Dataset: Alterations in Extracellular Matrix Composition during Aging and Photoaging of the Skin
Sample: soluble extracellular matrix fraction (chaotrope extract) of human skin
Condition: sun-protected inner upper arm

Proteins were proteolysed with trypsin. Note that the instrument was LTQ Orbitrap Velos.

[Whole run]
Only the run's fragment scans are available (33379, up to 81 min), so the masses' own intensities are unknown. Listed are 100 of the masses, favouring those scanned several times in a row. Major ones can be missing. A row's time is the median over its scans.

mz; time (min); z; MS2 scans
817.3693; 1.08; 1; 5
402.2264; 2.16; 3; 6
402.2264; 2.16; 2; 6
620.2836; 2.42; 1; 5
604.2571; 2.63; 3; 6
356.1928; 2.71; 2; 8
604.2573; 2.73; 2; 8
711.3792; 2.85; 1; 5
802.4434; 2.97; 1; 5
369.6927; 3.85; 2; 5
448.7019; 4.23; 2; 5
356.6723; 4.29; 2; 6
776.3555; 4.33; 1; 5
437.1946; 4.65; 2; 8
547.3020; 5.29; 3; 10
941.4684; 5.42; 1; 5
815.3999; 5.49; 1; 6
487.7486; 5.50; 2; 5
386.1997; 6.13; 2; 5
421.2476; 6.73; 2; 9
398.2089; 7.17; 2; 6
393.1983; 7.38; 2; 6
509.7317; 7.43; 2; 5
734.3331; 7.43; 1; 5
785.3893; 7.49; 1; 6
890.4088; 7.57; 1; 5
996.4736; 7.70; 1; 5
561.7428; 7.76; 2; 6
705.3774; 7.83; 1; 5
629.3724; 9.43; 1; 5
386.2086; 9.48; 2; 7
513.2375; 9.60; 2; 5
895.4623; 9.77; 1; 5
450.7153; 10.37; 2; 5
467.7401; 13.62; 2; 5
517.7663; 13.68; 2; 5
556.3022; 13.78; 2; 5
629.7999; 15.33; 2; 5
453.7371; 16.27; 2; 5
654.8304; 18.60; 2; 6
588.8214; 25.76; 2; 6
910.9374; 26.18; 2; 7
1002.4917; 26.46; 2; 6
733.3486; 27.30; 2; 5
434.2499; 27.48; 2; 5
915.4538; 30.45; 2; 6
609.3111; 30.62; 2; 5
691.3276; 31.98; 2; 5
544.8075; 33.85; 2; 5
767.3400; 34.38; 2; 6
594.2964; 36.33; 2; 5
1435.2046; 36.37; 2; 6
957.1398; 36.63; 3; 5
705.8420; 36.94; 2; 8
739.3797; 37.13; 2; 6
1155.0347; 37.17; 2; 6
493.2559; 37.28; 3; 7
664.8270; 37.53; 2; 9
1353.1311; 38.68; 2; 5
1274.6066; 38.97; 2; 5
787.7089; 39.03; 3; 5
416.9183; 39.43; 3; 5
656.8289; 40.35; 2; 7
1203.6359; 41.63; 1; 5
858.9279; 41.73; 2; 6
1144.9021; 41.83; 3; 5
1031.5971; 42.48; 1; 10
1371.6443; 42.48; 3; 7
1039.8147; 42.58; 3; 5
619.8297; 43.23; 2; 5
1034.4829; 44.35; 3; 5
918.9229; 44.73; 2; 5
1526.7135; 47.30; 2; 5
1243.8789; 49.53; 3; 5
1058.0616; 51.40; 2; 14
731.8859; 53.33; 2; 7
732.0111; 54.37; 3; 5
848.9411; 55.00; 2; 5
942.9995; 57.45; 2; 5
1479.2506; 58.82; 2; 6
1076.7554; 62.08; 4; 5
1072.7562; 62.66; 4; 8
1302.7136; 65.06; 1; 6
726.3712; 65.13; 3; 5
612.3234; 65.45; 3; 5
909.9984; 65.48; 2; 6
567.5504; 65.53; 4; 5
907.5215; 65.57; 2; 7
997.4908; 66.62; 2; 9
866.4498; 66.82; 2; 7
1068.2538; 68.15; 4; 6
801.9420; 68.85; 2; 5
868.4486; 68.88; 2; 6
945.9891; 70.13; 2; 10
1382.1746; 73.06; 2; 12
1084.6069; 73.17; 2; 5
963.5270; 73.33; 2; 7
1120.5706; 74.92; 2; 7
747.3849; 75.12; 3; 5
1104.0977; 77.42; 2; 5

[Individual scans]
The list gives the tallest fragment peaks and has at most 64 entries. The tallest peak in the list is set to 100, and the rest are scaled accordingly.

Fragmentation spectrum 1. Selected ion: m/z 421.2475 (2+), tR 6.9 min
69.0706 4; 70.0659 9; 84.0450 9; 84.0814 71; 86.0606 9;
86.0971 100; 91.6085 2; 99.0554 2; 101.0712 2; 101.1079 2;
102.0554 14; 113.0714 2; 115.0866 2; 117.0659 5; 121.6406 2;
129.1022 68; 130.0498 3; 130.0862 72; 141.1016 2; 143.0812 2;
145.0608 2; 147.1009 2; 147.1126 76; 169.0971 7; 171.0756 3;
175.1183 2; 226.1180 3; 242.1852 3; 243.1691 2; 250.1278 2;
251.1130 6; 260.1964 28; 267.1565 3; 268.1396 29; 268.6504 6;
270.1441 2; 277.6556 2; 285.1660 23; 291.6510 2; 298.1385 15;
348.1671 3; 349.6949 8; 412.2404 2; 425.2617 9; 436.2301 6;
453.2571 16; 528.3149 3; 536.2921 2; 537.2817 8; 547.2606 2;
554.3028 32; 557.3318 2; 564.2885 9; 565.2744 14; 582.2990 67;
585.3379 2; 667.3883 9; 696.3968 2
Best match: QRPAEIK (confidence 85%)
Fragment ions:
147.11 → y1
260.20 → y2
557.33 → y5
285.17 → b2
453.26 → b4
582.30 → b5
291.65 → b5(2+)
129.10 → y1-H2O
130.09 → y1-NH3
242.19 → y2-H2O
243.17 → y2-NH3
696.40 → y6-NH3
267.16 → b2-H2O
268.14 → b2-NH3
436.23 → b4-NH3
564.29 → b5-H2O
565.27 → b5-NH3
101.07 → a1
425.26 → a4
554.30 → a5
412.24 → precursor-H2O(2+)
141.10 → int(PA-CO)
169.10 → int(PA)
298.14 → int(PAE)
70.07 → immonium P
84.05 → immonium E-H2O
84.08 → immonium K-NH3
86.10 → immonium L/I
101.11 → immonium K
102.06 → immonium E

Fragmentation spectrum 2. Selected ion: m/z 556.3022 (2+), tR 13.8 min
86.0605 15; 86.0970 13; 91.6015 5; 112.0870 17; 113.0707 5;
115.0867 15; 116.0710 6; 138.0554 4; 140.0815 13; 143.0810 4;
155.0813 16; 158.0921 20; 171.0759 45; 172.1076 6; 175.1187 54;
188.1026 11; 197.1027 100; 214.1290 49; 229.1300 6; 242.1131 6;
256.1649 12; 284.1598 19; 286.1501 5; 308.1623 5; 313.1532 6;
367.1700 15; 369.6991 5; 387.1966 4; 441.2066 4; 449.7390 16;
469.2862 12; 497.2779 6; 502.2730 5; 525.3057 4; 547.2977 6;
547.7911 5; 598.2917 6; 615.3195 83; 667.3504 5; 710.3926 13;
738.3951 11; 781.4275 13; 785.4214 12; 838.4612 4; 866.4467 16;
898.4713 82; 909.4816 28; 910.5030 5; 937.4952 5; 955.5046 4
Best match: GRP[Oxidation]GLP[Oxidation]GAAGAR (confidence 90%)
Fragment ions:
175.12 → y1
502.27 → y6
615.32 → y7
308.16 → y7(2+)
785.42 → y9
898.47 → y10
449.74 → y10(2+)
214.13 → b2
497.28 → b5
667.35 → b7
738.40 → b8
369.70 → b8(2+)
866.45 → b10
158.09 → y1-NH3
229.13 → y2-NH3
286.15 → y3-NH3
598.29 → y7-NH3
197.10 → b2-NH3
367.17 → b4-NH3
469.29 → a5
710.39 → a8
547.30 → precursor-H2O(2+)
547.79 → precursor-NH3(2+)
115.09 → int(AA-CO)
143.08 → int(AA)
171.08 → int(P[Oxidation]G)
242.11 → int(P[Oxidation]GA)
284.16 → int(P[Oxidation]GL)
441.21 → int(P[Oxidation]GAAGA)
86.10 → immonium L/I
112.09 → immonium R-NH3

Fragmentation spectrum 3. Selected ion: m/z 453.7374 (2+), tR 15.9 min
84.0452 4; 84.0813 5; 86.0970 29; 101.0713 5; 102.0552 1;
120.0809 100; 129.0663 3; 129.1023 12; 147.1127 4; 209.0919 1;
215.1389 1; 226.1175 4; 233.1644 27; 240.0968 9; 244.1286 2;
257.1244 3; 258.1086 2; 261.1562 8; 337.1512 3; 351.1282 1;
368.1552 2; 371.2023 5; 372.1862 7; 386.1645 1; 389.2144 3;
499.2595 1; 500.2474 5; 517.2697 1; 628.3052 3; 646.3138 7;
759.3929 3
Best match: FLEQQNK (confidence 98%)
Fragment ions:
147.11 → y1
389.21 → y3
517.27 → y4
759.39 → y6
261.16 → b2
646.31 → b5
129.10 → y1-H2O
244.13 → y2-NH3
499.26 → y4-H2O
371.20 → y6-H2O(2+)
372.19 → b3-H2O
500.25 → b4-H2O
628.31 → b5-H2O
233.16 → a2
240.10 → int(EQ-H2O)
257.12 → int(QQ)
258.11 → int(EQ)
368.16 → int(EQQ-H2O)
386.16 → int(EQQ)
84.05 → immonium E-H2O
84.08 → immonium K-NH3
86.10 → immonium L/I
101.07 → immonium Q
102.06 → immonium E
120.08 → immonium F

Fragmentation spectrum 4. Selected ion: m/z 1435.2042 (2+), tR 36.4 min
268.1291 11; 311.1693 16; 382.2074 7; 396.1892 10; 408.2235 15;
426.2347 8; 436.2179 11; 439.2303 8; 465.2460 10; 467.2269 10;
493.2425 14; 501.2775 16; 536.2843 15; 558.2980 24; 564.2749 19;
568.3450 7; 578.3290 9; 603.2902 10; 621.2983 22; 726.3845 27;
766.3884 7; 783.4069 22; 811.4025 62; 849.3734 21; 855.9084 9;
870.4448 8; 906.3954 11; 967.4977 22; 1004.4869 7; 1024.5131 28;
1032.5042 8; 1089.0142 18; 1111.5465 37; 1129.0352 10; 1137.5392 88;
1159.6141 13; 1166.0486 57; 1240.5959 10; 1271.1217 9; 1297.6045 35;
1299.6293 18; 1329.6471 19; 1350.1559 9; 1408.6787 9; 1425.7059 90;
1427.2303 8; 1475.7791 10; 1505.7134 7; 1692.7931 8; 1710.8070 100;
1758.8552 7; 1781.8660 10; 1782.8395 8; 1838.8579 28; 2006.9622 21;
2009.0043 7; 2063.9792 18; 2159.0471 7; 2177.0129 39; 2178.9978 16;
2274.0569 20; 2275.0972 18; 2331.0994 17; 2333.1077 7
Best match: GLTGPIGPP[Oxidation]GPAGAP[Oxidation]GDKGESGPSGPAGPTGAR (confidence 75%)
Fragment ions:
501.28 → y5
558.30 → y6
726.38 → y8
783.41 → y9
870.44 → y10
967.50 → y11
1024.51 → y12
1111.55 → y13
1240.60 → y14
1297.60 → y15
1425.71 → y16
1710.81 → y19
855.91 → y19(2+)
1781.87 → y20
1838.86 → y21
2006.96 → y23
2063.98 → y24
1032.50 → y24(2+)
2177.01 → y25
1089.01 → y25(2+)
2274.06 → y26
1137.54 → y26(2+)
2331.10 → y27
1166.05 → y27(2+)
1271.12 → y29(2+)
1299.63 → y30(2+)
1350.16 → y31(2+)
426.23 → b5
1159.61 → b14
1758.86 → b20
766.39 → y9-NH3
1408.68 → y16-NH3
1692.79 → y19-H2O
2159.05 → y25-H2O
1129.04 → y26-NH3(2+)
311.17 → b4-H2O
408.22 → b5-H2O
578.33 → b7-H2O
268.13 → int(GPP[Oxidation])
396.19 → int(P[Oxidation]GPAG)
436.22 → int(PP[Oxidation]GPA)
467.23 → int(P[Oxidation]GPAGA)
493.24 → int(PP[Oxidation]GPAG)

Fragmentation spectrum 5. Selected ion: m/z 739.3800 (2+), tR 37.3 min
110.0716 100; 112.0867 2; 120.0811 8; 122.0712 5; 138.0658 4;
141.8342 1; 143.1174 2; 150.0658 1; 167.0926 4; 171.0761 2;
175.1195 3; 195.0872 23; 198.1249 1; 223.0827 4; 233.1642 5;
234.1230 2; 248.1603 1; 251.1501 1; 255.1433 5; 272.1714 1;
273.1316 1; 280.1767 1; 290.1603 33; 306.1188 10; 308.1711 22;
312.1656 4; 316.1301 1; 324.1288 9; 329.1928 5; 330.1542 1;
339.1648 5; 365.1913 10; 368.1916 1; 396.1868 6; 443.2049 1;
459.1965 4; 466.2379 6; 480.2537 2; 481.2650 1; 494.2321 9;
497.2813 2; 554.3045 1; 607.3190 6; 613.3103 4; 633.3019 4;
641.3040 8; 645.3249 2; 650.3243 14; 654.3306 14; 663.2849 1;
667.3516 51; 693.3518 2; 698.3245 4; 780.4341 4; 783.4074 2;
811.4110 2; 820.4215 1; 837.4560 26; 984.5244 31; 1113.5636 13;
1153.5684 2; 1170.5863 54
Best match: GLHGEFGLP[Oxidation]GPAGPR (confidence 90%)
Fragment ions:
175.12 → y1
272.17 → y2
329.19 → y3
497.28 → y5
554.30 → y6
667.35 → y7
780.43 → y8
837.46 → y9
984.52 → y10
1113.56 → y11
1170.59 → y12
654.33 → y13(2+)
308.17 → b3
365.19 → b4
494.23 → b5
641.30 → b6
698.32 → b7
811.41 → b8
255.14 → y2-NH3
312.17 → y3-NH3
480.25 → y5-NH3
650.32 → y7-NH3
820.42 → y9-NH3
1153.57 → y12-NH3
645.32 → y13-H2O(2+)
290.16 → b3-H2O
143.12 → a2
280.18 → a3
466.24 → a5
613.31 → a6
167.09 → int(HG-CO)
171.08 → int(P[Oxidation]G)
195.09 → int(HG)
251.15 → int(LH)
306.12 → int(HGE-H2O)
324.13 → int(HGE)
339.16 → int(P[Oxidation]GPA)
396.19 → int(P[Oxidation]GPAG)
110.07 → immonium H
112.09 → immonium R-NH3
120.08 → immonium F

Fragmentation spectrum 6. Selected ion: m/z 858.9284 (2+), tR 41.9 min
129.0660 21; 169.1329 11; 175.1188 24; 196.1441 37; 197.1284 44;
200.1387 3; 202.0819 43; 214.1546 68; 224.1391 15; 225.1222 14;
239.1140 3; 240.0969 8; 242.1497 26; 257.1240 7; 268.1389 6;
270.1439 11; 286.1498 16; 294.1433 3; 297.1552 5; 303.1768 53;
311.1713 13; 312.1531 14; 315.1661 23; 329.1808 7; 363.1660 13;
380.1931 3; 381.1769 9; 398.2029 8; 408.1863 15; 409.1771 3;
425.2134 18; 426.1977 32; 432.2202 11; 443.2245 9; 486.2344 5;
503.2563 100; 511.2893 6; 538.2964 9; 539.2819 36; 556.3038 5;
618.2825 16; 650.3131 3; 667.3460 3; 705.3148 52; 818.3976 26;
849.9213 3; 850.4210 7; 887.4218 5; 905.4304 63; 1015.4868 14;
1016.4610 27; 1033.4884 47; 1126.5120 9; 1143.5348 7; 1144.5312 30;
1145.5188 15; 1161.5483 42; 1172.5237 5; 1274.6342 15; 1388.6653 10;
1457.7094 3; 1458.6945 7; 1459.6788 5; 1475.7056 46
Best match: QISNLQQSISDAEQR (confidence 99%)
Fragment ions:
175.12 → y1
303.18 → y2
432.22 → y3
503.26 → y4
618.28 → y5
705.31 → y6
818.40 → y7
905.43 → y8
1033.49 → y9
1161.55 → y10
1274.63 → y11
1388.67 → y12
1475.71 → y13
242.15 → b2
329.18 → b3
443.22 → b4
556.30 → b5
286.15 → y2-NH3
486.23 → y4-NH3
887.42 → y8-H2O
1015.49 → y9-H2O
1016.46 → y9-NH3
1143.53 → y10-H2O
224.14 → b2-H2O
225.12 → b2-NH3
311.17 → b3-H2O
312.15 → b3-NH3
425.21 → b4-H2O
426.20 → b4-NH3
538.30 → b5-H2O
539.28 → b5-NH3
667.35 → b6-NH3
214.15 → a2
849.92 → precursor-H2O(2+)
850.42 → precursor-NH3(2+)
202.08 → int(SN)
257.12 → int(QQ)
297.16 → int(ISN-H2O)
315.17 → int(ISN)

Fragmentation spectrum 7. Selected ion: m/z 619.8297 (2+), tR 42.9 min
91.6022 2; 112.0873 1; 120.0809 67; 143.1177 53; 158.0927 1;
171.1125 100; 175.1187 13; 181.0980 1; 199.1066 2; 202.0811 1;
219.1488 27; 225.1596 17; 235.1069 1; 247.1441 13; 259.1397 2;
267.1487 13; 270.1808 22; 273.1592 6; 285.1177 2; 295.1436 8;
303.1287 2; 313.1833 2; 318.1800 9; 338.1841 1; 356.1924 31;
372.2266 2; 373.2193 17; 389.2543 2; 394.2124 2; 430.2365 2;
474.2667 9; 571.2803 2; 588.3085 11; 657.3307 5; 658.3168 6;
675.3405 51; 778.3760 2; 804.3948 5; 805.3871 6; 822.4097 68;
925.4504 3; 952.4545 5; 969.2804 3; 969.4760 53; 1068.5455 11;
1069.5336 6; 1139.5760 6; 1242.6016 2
Best match: VAVFFSNTPTR (confidence 99%)
Fragment ions:
175.12 → y1
373.22 → y3
474.27 → y4
588.31 → y5
675.34 → y6
822.41 → y7
969.48 → y8
1068.55 → y9
1139.58 → y10
171.11 → b2
270.18 → b3
158.09 → y1-NH3
259.14 → y2-NH3
356.19 → y3-NH3
571.28 → y5-NH3
657.33 → y6-H2O
658.32 → y6-NH3
804.39 → y7-H2O
805.39 → y7-NH3
952.45 → y8-NH3
143.12 → a2
181.10 → int(TP-H2O)
199.11 → int(TP)
202.08 → int(SN)
219.15 → int(VF-CO)
235.11 → int(FS)
247.14 → int(VF)
267.15 → int(FF-CO)
285.12 → int(SNT-H2O)
295.14 → int(FF)
303.13 → int(SNT)
318.18 → int(AVF)
394.21 → int(VFF)
112.09 → immonium R-NH3
120.08 → immonium F

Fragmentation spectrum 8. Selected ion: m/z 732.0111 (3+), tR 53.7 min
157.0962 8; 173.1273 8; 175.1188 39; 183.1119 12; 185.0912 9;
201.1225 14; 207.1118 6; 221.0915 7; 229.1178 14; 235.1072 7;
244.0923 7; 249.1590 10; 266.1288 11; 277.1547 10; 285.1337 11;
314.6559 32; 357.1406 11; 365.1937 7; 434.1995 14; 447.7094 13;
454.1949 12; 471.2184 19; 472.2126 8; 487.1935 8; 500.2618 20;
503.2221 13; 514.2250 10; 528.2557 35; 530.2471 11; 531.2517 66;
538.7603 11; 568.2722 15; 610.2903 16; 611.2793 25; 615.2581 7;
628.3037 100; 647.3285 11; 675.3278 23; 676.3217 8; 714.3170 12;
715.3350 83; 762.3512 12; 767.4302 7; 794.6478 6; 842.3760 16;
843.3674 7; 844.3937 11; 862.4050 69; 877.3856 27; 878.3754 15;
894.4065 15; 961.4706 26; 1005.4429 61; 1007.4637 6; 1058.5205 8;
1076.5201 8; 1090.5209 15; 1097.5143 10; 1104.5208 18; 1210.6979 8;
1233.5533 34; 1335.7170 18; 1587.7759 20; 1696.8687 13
Best match: YGGLHFSDQVEVFSPPGSDR (confidence 99%)
Fragment ions:
175.12 → y1
434.20 → y4
531.25 → y5
266.13 → y5(2+)
628.30 → y6
314.66 → y6(2+)
715.34 → y7
862.41 → y8
961.47 → y9
1090.52 → y10
221.09 → b2
528.26 → b5
675.33 → b6
762.35 → b7
877.39 → b8
1005.44 → b9
503.22 → b9(2+)
1104.52 → b10
1233.55 → b11
514.23 → y5-NH3
610.29 → y6-H2O
611.28 → y6-NH3
844.39 → y8-H2O
1007.46 → y19-NH3(2+)
500.26 → a5
647.33 → a6
1076.52 → a10
1097.51 → precursor(2+)
157.10 → int(SP-CO)
185.09 → int(SP)
201.12 → int(VE-CO)
207.11 → int(FS-CO)
229.12 → int(VE)
235.11 → int(FS)
244.09 → int(DQ)
285.13 → int(HF)
357.14 → int(PGSD)
365.19 → int(GGLH)
454.19 → int(PPGSD)
487.19 → int(HFSD)

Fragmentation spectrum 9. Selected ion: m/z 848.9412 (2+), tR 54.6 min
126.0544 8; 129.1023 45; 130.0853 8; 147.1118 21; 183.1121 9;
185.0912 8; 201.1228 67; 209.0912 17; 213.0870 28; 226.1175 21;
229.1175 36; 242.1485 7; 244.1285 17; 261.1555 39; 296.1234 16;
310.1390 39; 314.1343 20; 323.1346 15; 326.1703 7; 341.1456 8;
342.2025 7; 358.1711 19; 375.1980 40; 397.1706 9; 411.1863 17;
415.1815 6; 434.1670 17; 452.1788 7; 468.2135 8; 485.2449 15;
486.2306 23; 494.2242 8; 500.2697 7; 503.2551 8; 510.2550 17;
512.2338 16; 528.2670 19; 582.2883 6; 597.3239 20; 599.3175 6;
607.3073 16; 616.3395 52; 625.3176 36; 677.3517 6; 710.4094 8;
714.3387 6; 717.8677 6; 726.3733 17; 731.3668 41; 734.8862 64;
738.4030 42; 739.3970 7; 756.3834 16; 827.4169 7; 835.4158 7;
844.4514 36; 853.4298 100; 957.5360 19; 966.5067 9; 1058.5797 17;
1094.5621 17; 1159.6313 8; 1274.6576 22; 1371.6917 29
Best match: DLPPDTTLLDLQNNK (confidence 99%)
Fragment ions:
147.11 → y1
261.16 → y2
375.20 → y3
503.26 → y4
616.34 → y5
731.37 → y6
844.45 → y7
957.54 → y8
1058.58 → y9
1159.63 → y10
1274.66 → y11
734.89 → y13(2+)
229.12 → b2
326.17 → b3
853.43 → b8
966.51 → b9
129.10 → y1-H2O
130.09 → y1-NH3
244.13 → y2-NH3
358.17 → y3-NH3
485.24 → y4-H2O
486.23 → y4-NH3
599.32 → y5-NH3
714.34 → y6-NH3
827.42 → y7-NH3
677.35 → y12-H2O(2+)
726.37 → y13-NH3(2+)
835.42 → b8-H2O
201.12 → a2
185.09 → int(PD-CO)
213.09 → int(PD)
242.15 → int(LQ)
296.12 → int(PDT-H2O)
310.14 → int(PPD)
314.13 → int(PDT)
342.20 → int(LLD)
411.19 → int(PPDT)
415.18 → int(PDTT)
512.23 → int(PPDTT)
528.27 → int(PDTTL)
625.32 → int(PPDTTL)

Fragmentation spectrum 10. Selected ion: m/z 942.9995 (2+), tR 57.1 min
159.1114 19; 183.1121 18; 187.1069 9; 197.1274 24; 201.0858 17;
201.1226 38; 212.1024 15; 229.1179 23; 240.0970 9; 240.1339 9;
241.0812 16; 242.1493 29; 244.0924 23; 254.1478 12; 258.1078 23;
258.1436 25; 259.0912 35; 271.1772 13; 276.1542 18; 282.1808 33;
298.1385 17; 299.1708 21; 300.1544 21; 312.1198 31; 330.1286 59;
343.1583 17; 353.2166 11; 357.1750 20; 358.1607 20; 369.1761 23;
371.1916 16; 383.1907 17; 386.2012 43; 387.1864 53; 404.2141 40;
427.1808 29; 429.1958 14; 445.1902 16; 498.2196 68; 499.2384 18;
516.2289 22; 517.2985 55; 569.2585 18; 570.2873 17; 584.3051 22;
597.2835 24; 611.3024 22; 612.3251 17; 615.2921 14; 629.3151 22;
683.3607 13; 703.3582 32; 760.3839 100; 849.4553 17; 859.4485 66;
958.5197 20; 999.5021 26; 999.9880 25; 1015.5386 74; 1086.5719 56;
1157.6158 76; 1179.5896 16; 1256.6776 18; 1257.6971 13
Best match: LSVEEAVAAGVVGGEIQEK (confidence 99%)
Fragment ions:
276.15 → y2
404.21 → y3
517.30 → y4
703.36 → y6
760.38 → y7
859.45 → y8
958.52 → y9
1015.54 → y10
1086.57 → y11
1157.62 → y12
1256.68 → y13
201.12 → b2
629.32 → b6
258.14 → y2-H2O
386.20 → y3-H2O
387.19 → y3-NH3
183.11 → b2-H2O
282.18 → b3-H2O
611.30 → b6-H2O
159.11 → int(SV-CO)
187.11 → int(SV)
201.09 → int(EA)
229.12 → int(VE)
240.10 → int(QE-H2O)
241.08 → int(EE-H2O)
242.15 → int(IQ)
244.09 → int(GGE)
258.11 → int(QE)
259.09 → int(EE)
299.17 → int(VAAG)
300.15 → int(EAV)
312.12 → int(EEA-H2O)
330.13 → int(EEA)
343.16 → int(VGGE)
357.18 → int(GGEI)
358.16 → int(VEE)
371.19 → int(EIQ)
429.20 → int(VEEA)
445.19 → int(SVEE)

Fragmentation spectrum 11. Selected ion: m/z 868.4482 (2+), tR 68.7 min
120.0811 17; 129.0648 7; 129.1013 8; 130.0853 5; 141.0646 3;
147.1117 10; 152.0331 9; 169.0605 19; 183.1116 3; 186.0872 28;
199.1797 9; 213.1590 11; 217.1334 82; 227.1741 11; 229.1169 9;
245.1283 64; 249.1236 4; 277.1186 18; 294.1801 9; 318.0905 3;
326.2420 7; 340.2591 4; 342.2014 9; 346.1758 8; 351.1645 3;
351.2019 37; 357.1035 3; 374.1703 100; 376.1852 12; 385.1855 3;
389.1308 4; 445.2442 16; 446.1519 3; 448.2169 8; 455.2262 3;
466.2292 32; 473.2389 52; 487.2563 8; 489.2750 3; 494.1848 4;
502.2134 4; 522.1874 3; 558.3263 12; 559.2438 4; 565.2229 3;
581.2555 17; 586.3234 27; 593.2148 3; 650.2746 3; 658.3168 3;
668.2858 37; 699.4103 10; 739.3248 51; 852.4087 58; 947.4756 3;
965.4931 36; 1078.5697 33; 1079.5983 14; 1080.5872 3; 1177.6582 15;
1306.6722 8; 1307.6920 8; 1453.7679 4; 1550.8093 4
Best match: GQPFEVLIIASDDGFK (confidence 99%)
Fragment ions:
147.11 → y1
294.18 → y2
351.20 → y3
466.23 → y4
581.26 → y5
668.29 → y6
739.32 → y7
852.41 → y8
965.49 → y9
1078.57 → y10
1177.66 → y11
1306.67 → y12
1453.77 → y13
1550.81 → y14
186.09 → b2
559.24 → b5
658.32 → b6
129.10 → y1-H2O
130.09 → y1-NH3
448.22 → y4-H2O
650.27 → y6-H2O
947.48 → y9-H2O
169.06 → b2-NH3
199.18 → int(LI-CO)
213.16 → int(VL)
217.13 → int(PF-CO)
227.17 → int(LI)
229.12 → int(EV)
245.13 → int(PF)
249.12 → int(FE-CO)
277.12 → int(FE)
318.09 → int(SDD)
326.24 → int(VLI)
340.26 → int(LII)
342.20 → int(EVL)
374.17 → int(PFE)
376.19 → int(FEV)
389.13 → int(ASDD)
473.24 → int(PFEV)
586.32 → int(PFEVL)
699.41 → int(PFEVLI)
120.08 → immonium F

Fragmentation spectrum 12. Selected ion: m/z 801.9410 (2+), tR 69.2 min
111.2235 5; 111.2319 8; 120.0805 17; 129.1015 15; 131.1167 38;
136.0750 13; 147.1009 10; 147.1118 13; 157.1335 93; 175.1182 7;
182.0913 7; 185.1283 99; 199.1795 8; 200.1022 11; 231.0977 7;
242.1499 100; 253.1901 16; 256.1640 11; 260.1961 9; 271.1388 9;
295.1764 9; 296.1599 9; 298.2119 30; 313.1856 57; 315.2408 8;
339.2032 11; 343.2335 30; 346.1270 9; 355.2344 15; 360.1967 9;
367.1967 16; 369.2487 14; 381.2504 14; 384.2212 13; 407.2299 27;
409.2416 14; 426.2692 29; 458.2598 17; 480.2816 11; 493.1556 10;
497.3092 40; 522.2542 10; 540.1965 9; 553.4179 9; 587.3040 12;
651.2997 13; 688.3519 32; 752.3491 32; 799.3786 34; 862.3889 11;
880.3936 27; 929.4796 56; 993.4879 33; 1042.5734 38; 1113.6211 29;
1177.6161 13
Best match: ALLQAILQTEDM[Oxidation]LK (confidence 99%)
Fragment ions:
147.11 → y1
260.20 → y2
407.23 → y3
522.25 → y4
651.30 → y5
752.35 → y6
880.39 → y7
993.49 → y8
1177.62 → y10
185.13 → b2
298.21 → b3
426.27 → b4
497.31 → b5
129.10 → y1-H2O
343.23 → y3-CH4SO
458.26 → y4-CH4SO
587.30 → y5-CH4SO
688.35 → y6-CH4SO
862.39 → y7-H2O
1042.57 → y9-CH4SO
409.24 → b4-NH3
480.28 → b5-NH3
157.13 → a2
200.10 → int(QA)
231.10 → int(TE)
242.15 → int(LQ)
313.19 → int(LQA)
355.23 → int(LLQ)
493.16 → int(TEDM[Oxidation])

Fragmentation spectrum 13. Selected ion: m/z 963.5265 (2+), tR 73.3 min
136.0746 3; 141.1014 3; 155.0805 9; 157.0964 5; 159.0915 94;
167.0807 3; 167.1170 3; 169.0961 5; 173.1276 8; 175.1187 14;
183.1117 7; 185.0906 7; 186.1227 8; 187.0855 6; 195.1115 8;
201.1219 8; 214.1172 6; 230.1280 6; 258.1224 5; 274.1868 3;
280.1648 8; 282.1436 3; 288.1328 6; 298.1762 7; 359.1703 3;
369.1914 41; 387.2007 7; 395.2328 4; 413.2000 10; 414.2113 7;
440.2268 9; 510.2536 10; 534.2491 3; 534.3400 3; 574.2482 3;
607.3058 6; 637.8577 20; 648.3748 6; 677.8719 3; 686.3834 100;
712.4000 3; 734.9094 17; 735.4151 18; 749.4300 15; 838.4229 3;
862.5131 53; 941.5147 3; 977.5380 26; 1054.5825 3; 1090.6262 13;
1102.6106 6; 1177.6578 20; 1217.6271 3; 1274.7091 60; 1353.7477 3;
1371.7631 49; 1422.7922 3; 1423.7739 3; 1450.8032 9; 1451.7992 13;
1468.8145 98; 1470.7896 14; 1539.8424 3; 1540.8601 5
Best match: VTWAPPPSIDLTNFLVR (confidence 99%)
Fragment ions:
175.12 → y1
274.19 → y2
534.34 → y4
648.37 → y5
749.43 → y6
862.51 → y7
977.54 → y8
1090.63 → y9
1177.66 → y10
1274.71 → y11
637.86 → y11(2+)
1371.76 → y12
686.38 → y12(2+)
1468.81 → y13
734.91 → y13(2+)
1539.84 → y14
201.12 → b2
387.20 → b3
1353.75 → y12-H2O
677.87 → y12-NH3(2+)
1450.80 → y13-H2O
1451.80 → y13-NH3
183.11 → b2-H2O
369.19 → b3-H2O
440.23 → b4-H2O
173.13 → a2
141.10 → int(AP-CO)
157.10 → int(PS-CO)
167.08 → int(PS-H2O)
167.12 → int(PP-CO)
169.10 → int(AP)
185.09 → int(PS)
195.11 → int(PP)
230.13 → int(WA-CO)
258.12 → int(WA)
280.16 → int(PSI-H2O)
282.14 → int(PPS)
288.13 → int(TW)
298.18 → int(PSI)
359.17 → int(TWA)
413.20 → int(PSID)
510.25 → int(PPSID)
607.31 → int(PPPSID)
159.09 → immonium W
735.42 → y13(2+) isotope

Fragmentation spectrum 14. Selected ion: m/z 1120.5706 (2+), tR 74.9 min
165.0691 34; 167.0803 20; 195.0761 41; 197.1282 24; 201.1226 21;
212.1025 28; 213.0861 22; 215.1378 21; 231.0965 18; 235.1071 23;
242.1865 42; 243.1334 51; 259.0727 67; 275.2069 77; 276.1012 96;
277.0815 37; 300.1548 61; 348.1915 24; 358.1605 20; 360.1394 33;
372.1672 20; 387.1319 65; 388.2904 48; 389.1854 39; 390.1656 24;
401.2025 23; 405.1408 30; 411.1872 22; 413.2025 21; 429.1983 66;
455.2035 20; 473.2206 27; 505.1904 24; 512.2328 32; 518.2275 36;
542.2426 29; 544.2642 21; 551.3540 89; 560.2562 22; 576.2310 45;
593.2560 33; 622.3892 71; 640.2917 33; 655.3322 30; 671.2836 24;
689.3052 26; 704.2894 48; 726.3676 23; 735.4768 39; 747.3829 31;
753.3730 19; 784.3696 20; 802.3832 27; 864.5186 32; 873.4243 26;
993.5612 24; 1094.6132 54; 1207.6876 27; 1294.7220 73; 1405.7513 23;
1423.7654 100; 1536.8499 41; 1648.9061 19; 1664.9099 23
Best match: ADLEM[Oxidation]QIESLTEELAYLKK (confidence 99%)
Fragment ions:
275.21 → y2
388.29 → y3
551.35 → y4
622.39 → y5
735.48 → y6
864.52 → y7
993.56 → y8
1094.61 → y9
1207.69 → y10
1294.72 → y11
1423.77 → y12
1536.85 → y13
1664.91 → y14
300.15 → b3
429.20 → b4
576.23 → b5
704.29 → b6
1405.75 → y12-H2O
411.19 → b4-H2O
512.23 → b5-CH4SO
640.29 → b6-CH4SO
753.37 → b7-CH4SO
401.20 → a4
197.13 → int(LT-H2O)
201.12 → int(SL)
213.09 → int(TE-H2O)
215.14 → int(LT)
231.10 → int(TE)
235.11 → int(AY)
242.19 → int(LK)
243.13 → int(LE)
276.10 → int(M[Oxidation]Q)
348.19 → int(LAY)
358.16 → int(DLE)
360.14 → int(TEE)
387.13 → int(EM[Oxidation]Q-H2O)
389.19 → int(M[Oxidation]QI)
390.17 → int(LEM[Oxidation])
405.14 → int(EM[Oxidation]Q)
473.22 → int(LTEE)
518.23 → int(LEM[Oxidation]Q)

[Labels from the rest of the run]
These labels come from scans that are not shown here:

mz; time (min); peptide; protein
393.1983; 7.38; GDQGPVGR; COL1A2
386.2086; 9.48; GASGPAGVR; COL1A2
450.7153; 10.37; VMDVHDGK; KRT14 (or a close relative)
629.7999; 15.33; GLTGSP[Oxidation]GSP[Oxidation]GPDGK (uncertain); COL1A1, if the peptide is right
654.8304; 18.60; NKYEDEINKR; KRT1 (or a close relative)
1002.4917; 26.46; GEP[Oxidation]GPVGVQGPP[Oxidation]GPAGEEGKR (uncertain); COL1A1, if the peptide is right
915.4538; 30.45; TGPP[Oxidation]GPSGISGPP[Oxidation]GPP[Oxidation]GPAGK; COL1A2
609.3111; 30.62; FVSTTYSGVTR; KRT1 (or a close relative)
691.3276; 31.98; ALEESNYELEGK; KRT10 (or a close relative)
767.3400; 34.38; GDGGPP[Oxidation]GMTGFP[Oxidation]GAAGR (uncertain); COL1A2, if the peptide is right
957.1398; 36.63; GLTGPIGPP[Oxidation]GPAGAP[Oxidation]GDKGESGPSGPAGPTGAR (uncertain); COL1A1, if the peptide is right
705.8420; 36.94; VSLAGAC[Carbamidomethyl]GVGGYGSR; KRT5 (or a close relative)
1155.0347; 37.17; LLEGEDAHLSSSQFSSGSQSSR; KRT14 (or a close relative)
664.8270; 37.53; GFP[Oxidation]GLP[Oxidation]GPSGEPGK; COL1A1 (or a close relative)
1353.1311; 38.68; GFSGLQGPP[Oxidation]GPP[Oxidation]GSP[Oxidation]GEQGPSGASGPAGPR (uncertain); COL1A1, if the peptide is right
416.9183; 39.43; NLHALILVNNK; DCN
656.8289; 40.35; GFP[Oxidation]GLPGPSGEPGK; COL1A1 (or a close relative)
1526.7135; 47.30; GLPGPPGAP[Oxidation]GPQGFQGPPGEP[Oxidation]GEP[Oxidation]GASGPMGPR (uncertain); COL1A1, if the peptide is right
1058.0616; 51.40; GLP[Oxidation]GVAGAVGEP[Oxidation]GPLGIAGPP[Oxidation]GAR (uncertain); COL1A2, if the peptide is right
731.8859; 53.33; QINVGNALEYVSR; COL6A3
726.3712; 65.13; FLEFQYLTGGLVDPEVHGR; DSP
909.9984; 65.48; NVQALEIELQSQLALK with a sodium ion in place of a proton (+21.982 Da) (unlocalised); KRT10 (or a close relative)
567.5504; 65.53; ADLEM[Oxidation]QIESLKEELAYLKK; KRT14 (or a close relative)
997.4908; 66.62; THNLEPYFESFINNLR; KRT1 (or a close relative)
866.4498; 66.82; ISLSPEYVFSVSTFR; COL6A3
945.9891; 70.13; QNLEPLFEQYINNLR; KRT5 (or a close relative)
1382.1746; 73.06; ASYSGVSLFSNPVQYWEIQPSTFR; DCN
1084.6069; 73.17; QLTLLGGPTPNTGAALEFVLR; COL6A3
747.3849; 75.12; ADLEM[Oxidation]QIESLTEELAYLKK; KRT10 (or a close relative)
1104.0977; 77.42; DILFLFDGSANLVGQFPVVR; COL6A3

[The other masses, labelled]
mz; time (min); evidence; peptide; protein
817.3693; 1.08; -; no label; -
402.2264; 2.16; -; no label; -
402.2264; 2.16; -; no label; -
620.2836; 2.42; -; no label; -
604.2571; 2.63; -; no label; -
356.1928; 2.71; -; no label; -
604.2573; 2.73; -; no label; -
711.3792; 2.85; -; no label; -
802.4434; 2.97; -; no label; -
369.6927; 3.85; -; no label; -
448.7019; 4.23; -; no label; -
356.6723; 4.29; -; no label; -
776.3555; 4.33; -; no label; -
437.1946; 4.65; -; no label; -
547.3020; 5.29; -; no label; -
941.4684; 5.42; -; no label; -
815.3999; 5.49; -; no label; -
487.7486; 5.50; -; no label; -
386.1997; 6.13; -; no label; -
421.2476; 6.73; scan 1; QRPAEIK; KRT14 (or a close relative)
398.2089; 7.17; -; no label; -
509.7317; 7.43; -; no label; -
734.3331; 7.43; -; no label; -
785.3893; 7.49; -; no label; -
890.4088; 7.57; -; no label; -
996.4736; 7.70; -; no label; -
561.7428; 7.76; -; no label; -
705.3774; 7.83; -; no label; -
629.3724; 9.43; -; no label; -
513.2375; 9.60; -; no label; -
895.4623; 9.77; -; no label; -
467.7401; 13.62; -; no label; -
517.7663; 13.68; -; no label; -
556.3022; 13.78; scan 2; GRP[Oxidation]GLP[Oxidation]GAAGAR; COL3A1
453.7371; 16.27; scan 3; FLEQQNK; KRT5 (or a close relative)
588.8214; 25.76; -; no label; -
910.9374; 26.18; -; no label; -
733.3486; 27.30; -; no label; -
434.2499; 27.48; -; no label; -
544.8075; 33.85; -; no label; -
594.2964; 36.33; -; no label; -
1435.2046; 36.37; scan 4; GLTGPIGPP[Oxidation]GPAGAP[Oxidation]GDKGESGPSGPAGPTGAR (uncertain); COL1A1, if the peptide is right
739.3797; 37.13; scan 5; GLHGEFGLP[Oxidation]GPAGPR; COL1A2
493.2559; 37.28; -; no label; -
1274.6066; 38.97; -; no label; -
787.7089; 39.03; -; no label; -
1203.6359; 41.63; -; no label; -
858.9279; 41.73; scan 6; QISNLQQSISDAEQR; KRT1 (or a close relative)
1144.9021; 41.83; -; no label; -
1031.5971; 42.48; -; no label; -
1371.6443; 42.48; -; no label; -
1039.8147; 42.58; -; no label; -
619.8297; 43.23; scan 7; VAVFFSNTPTR; COL6A3
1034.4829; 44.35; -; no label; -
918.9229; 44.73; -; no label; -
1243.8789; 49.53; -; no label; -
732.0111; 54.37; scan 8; YGGLHFSDQVEVFSPPGSDR; COL6A2
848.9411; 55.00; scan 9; DLPPDTTLLDLQNNK; DCN
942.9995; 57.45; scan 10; LSVEEAVAAGVVGGEIQEK; EPPK1
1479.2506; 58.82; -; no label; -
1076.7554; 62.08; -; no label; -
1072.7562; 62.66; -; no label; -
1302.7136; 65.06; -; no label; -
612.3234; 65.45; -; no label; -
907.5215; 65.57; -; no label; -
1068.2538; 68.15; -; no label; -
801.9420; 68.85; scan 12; ALLQAILQTEDM[Oxidation]LK; DSP
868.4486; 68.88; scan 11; GQPFEVLIIASDDGFK; LGALS7
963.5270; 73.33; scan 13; VTWAPPPSIDLTNFLVR; FN1
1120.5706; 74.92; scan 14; ADLEM[Oxidation]QIESLTEELAYLKK; KRT10 (or a close relative)

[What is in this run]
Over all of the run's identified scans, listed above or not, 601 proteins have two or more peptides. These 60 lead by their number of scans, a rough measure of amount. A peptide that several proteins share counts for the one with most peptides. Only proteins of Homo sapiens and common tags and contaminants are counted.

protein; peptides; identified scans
Keratin, type I cytoskeletal 10 (KRT10, P13645); 84; 888
Keratin, type II cytoskeletal 1 (KRT1, P04264); 74; 565
Collagen alpha-3(VI) chain (COL6A3, P12111); 181; 520
Keratin, type I cytoskeletal 14 (KRT14, P02533); 52; 454
Desmoplakin (DSP, P15924); 199; 381
Keratin, type II cytoskeletal 5 (KRT5, P13647); 62; 348
Collagen alpha-1(I) chain (COL1A1, P02452); 64; 330
Neuroblast differentiation-associated protein AHNAK (AHNAK, Q09666); 219; 292
Collagen alpha-2(I) chain (COL1A2, P08123); 68; 252
Plectin (PLEC, Q15149); 208; 251
Tenascin-X (TNXB, P22105); 155; 241
Collagen alpha-1(VI) chain (COL6A1, P12109); 57; 227
Keratin, type II cytoskeletal 2 epidermal (KRT2, P35908); 48; 179
Collagen alpha-1(III) chain (COL3A1, P02461); 51; 173
Epiplakin (EPPK1, P58107); 113; 171
Fibrillin-1 (FBN1, P35555); 101; 161
Decorin (DCN, P07585); 36; 142
Collagen alpha-2(VI) chain (COL6A2, P12110); 46; 141
Filaggrin (FLG, P20930); 67; 131
Vimentin (VIM, P08670); 46; 122
Basement membrane-specific heparan sulfate proteoglycan core protein (HSPG2, P98160); 90; 114
Galectin-7 (LGALS7, P47929); 11; 107
Junction plakoglobin (JUP, P14923); 45; 104
Mimecan (OGN, P20774); 26; 97
Prelamin-A/C (LMNA, P02545); 50; 96
Myosin-9 (MYH9, P35579); 73; 94
Fibronectin (FN1, P02751); 69; 94
Transforming growth factor-beta-induced protein ig-h3 (TGFBI, Q15582); 33; 91
Filamin-A (FLNA, P21333); 73; 85
Spectrin alpha chain, non-erythrocytic 1 (SPTAN1, Q13813); 72; 83
Periostin (POSTN, Q15063); 40; 83
Filaggrin-2 (FLG2, Q5D862); 45; 82
Collagen alpha-1(XIV) chain (COL14A1, Q05707); 55; 81
Collagen alpha-1(VII) chain (COL7A1, Q02388); 52; 78
Periplakin (PPL, O60437); 69; 76
Isoform 3 of Dystonin (DST, Q03001-3); 66; 74
Albumin (ALB, P02768); 41; 69
Plakophilin-1 (PKP1, Q13835); 41; 68
Desmoglein-1 (DSG1, Q02413); 36; 68
Envoplakin (EVPL, Q92817); 60; 66
Biglycan (BGN, P21810); 17; 63
Keratin, type II cytoskeletal 1b (KRT77, Q7Z794); 32; 61
Keratin, type I cytoskeletal 15 (KRT15, P19012); 29; 61
Protein AHNAK2 (AHNAK2, Q8IVF2); 50; 60
Microfibril-associated glycoprotein 4 (MFAP4, P55083); 12; 59
Prolargin (PRELP, P51888); 21; 57
Desmocollin-3 (DSC3, Q14574); 31; 56
Tubulin beta chain (TUBB, P07437); 23; 49
Actin, cytoplasmic 2 (ACTG1, P63261); 20; 48
Integrin beta-4 (ITGB4, P16144); 38; 46
Fibrinogen alpha chain (FGA, P02671); 27; 46
Laminin subunit beta-2 (LAMB2, P55268); 36; 44
Desmin (DES, P17661); 30; 44
Heat shock 70 kDa protein 1A (HSPA1A, P0DMV8); 25; 44
Clathrin heavy chain 1 (CLTC, Q00610); 36; 42
Collagen alpha-1(XII) chain (COL12A1, Q99715); 32; 42
Spectrin beta chain, non-erythrocytic 2 (SPTBN2, O15020); 38; 41
Desmocollin-1 (DSC1, Q08554); 25; 41
Suprabasin (SBSN, Q6UWP8); 23; 41
Spectrin beta chain, non-erythrocytic 1 (SPTBN1, Q01082); 37; 39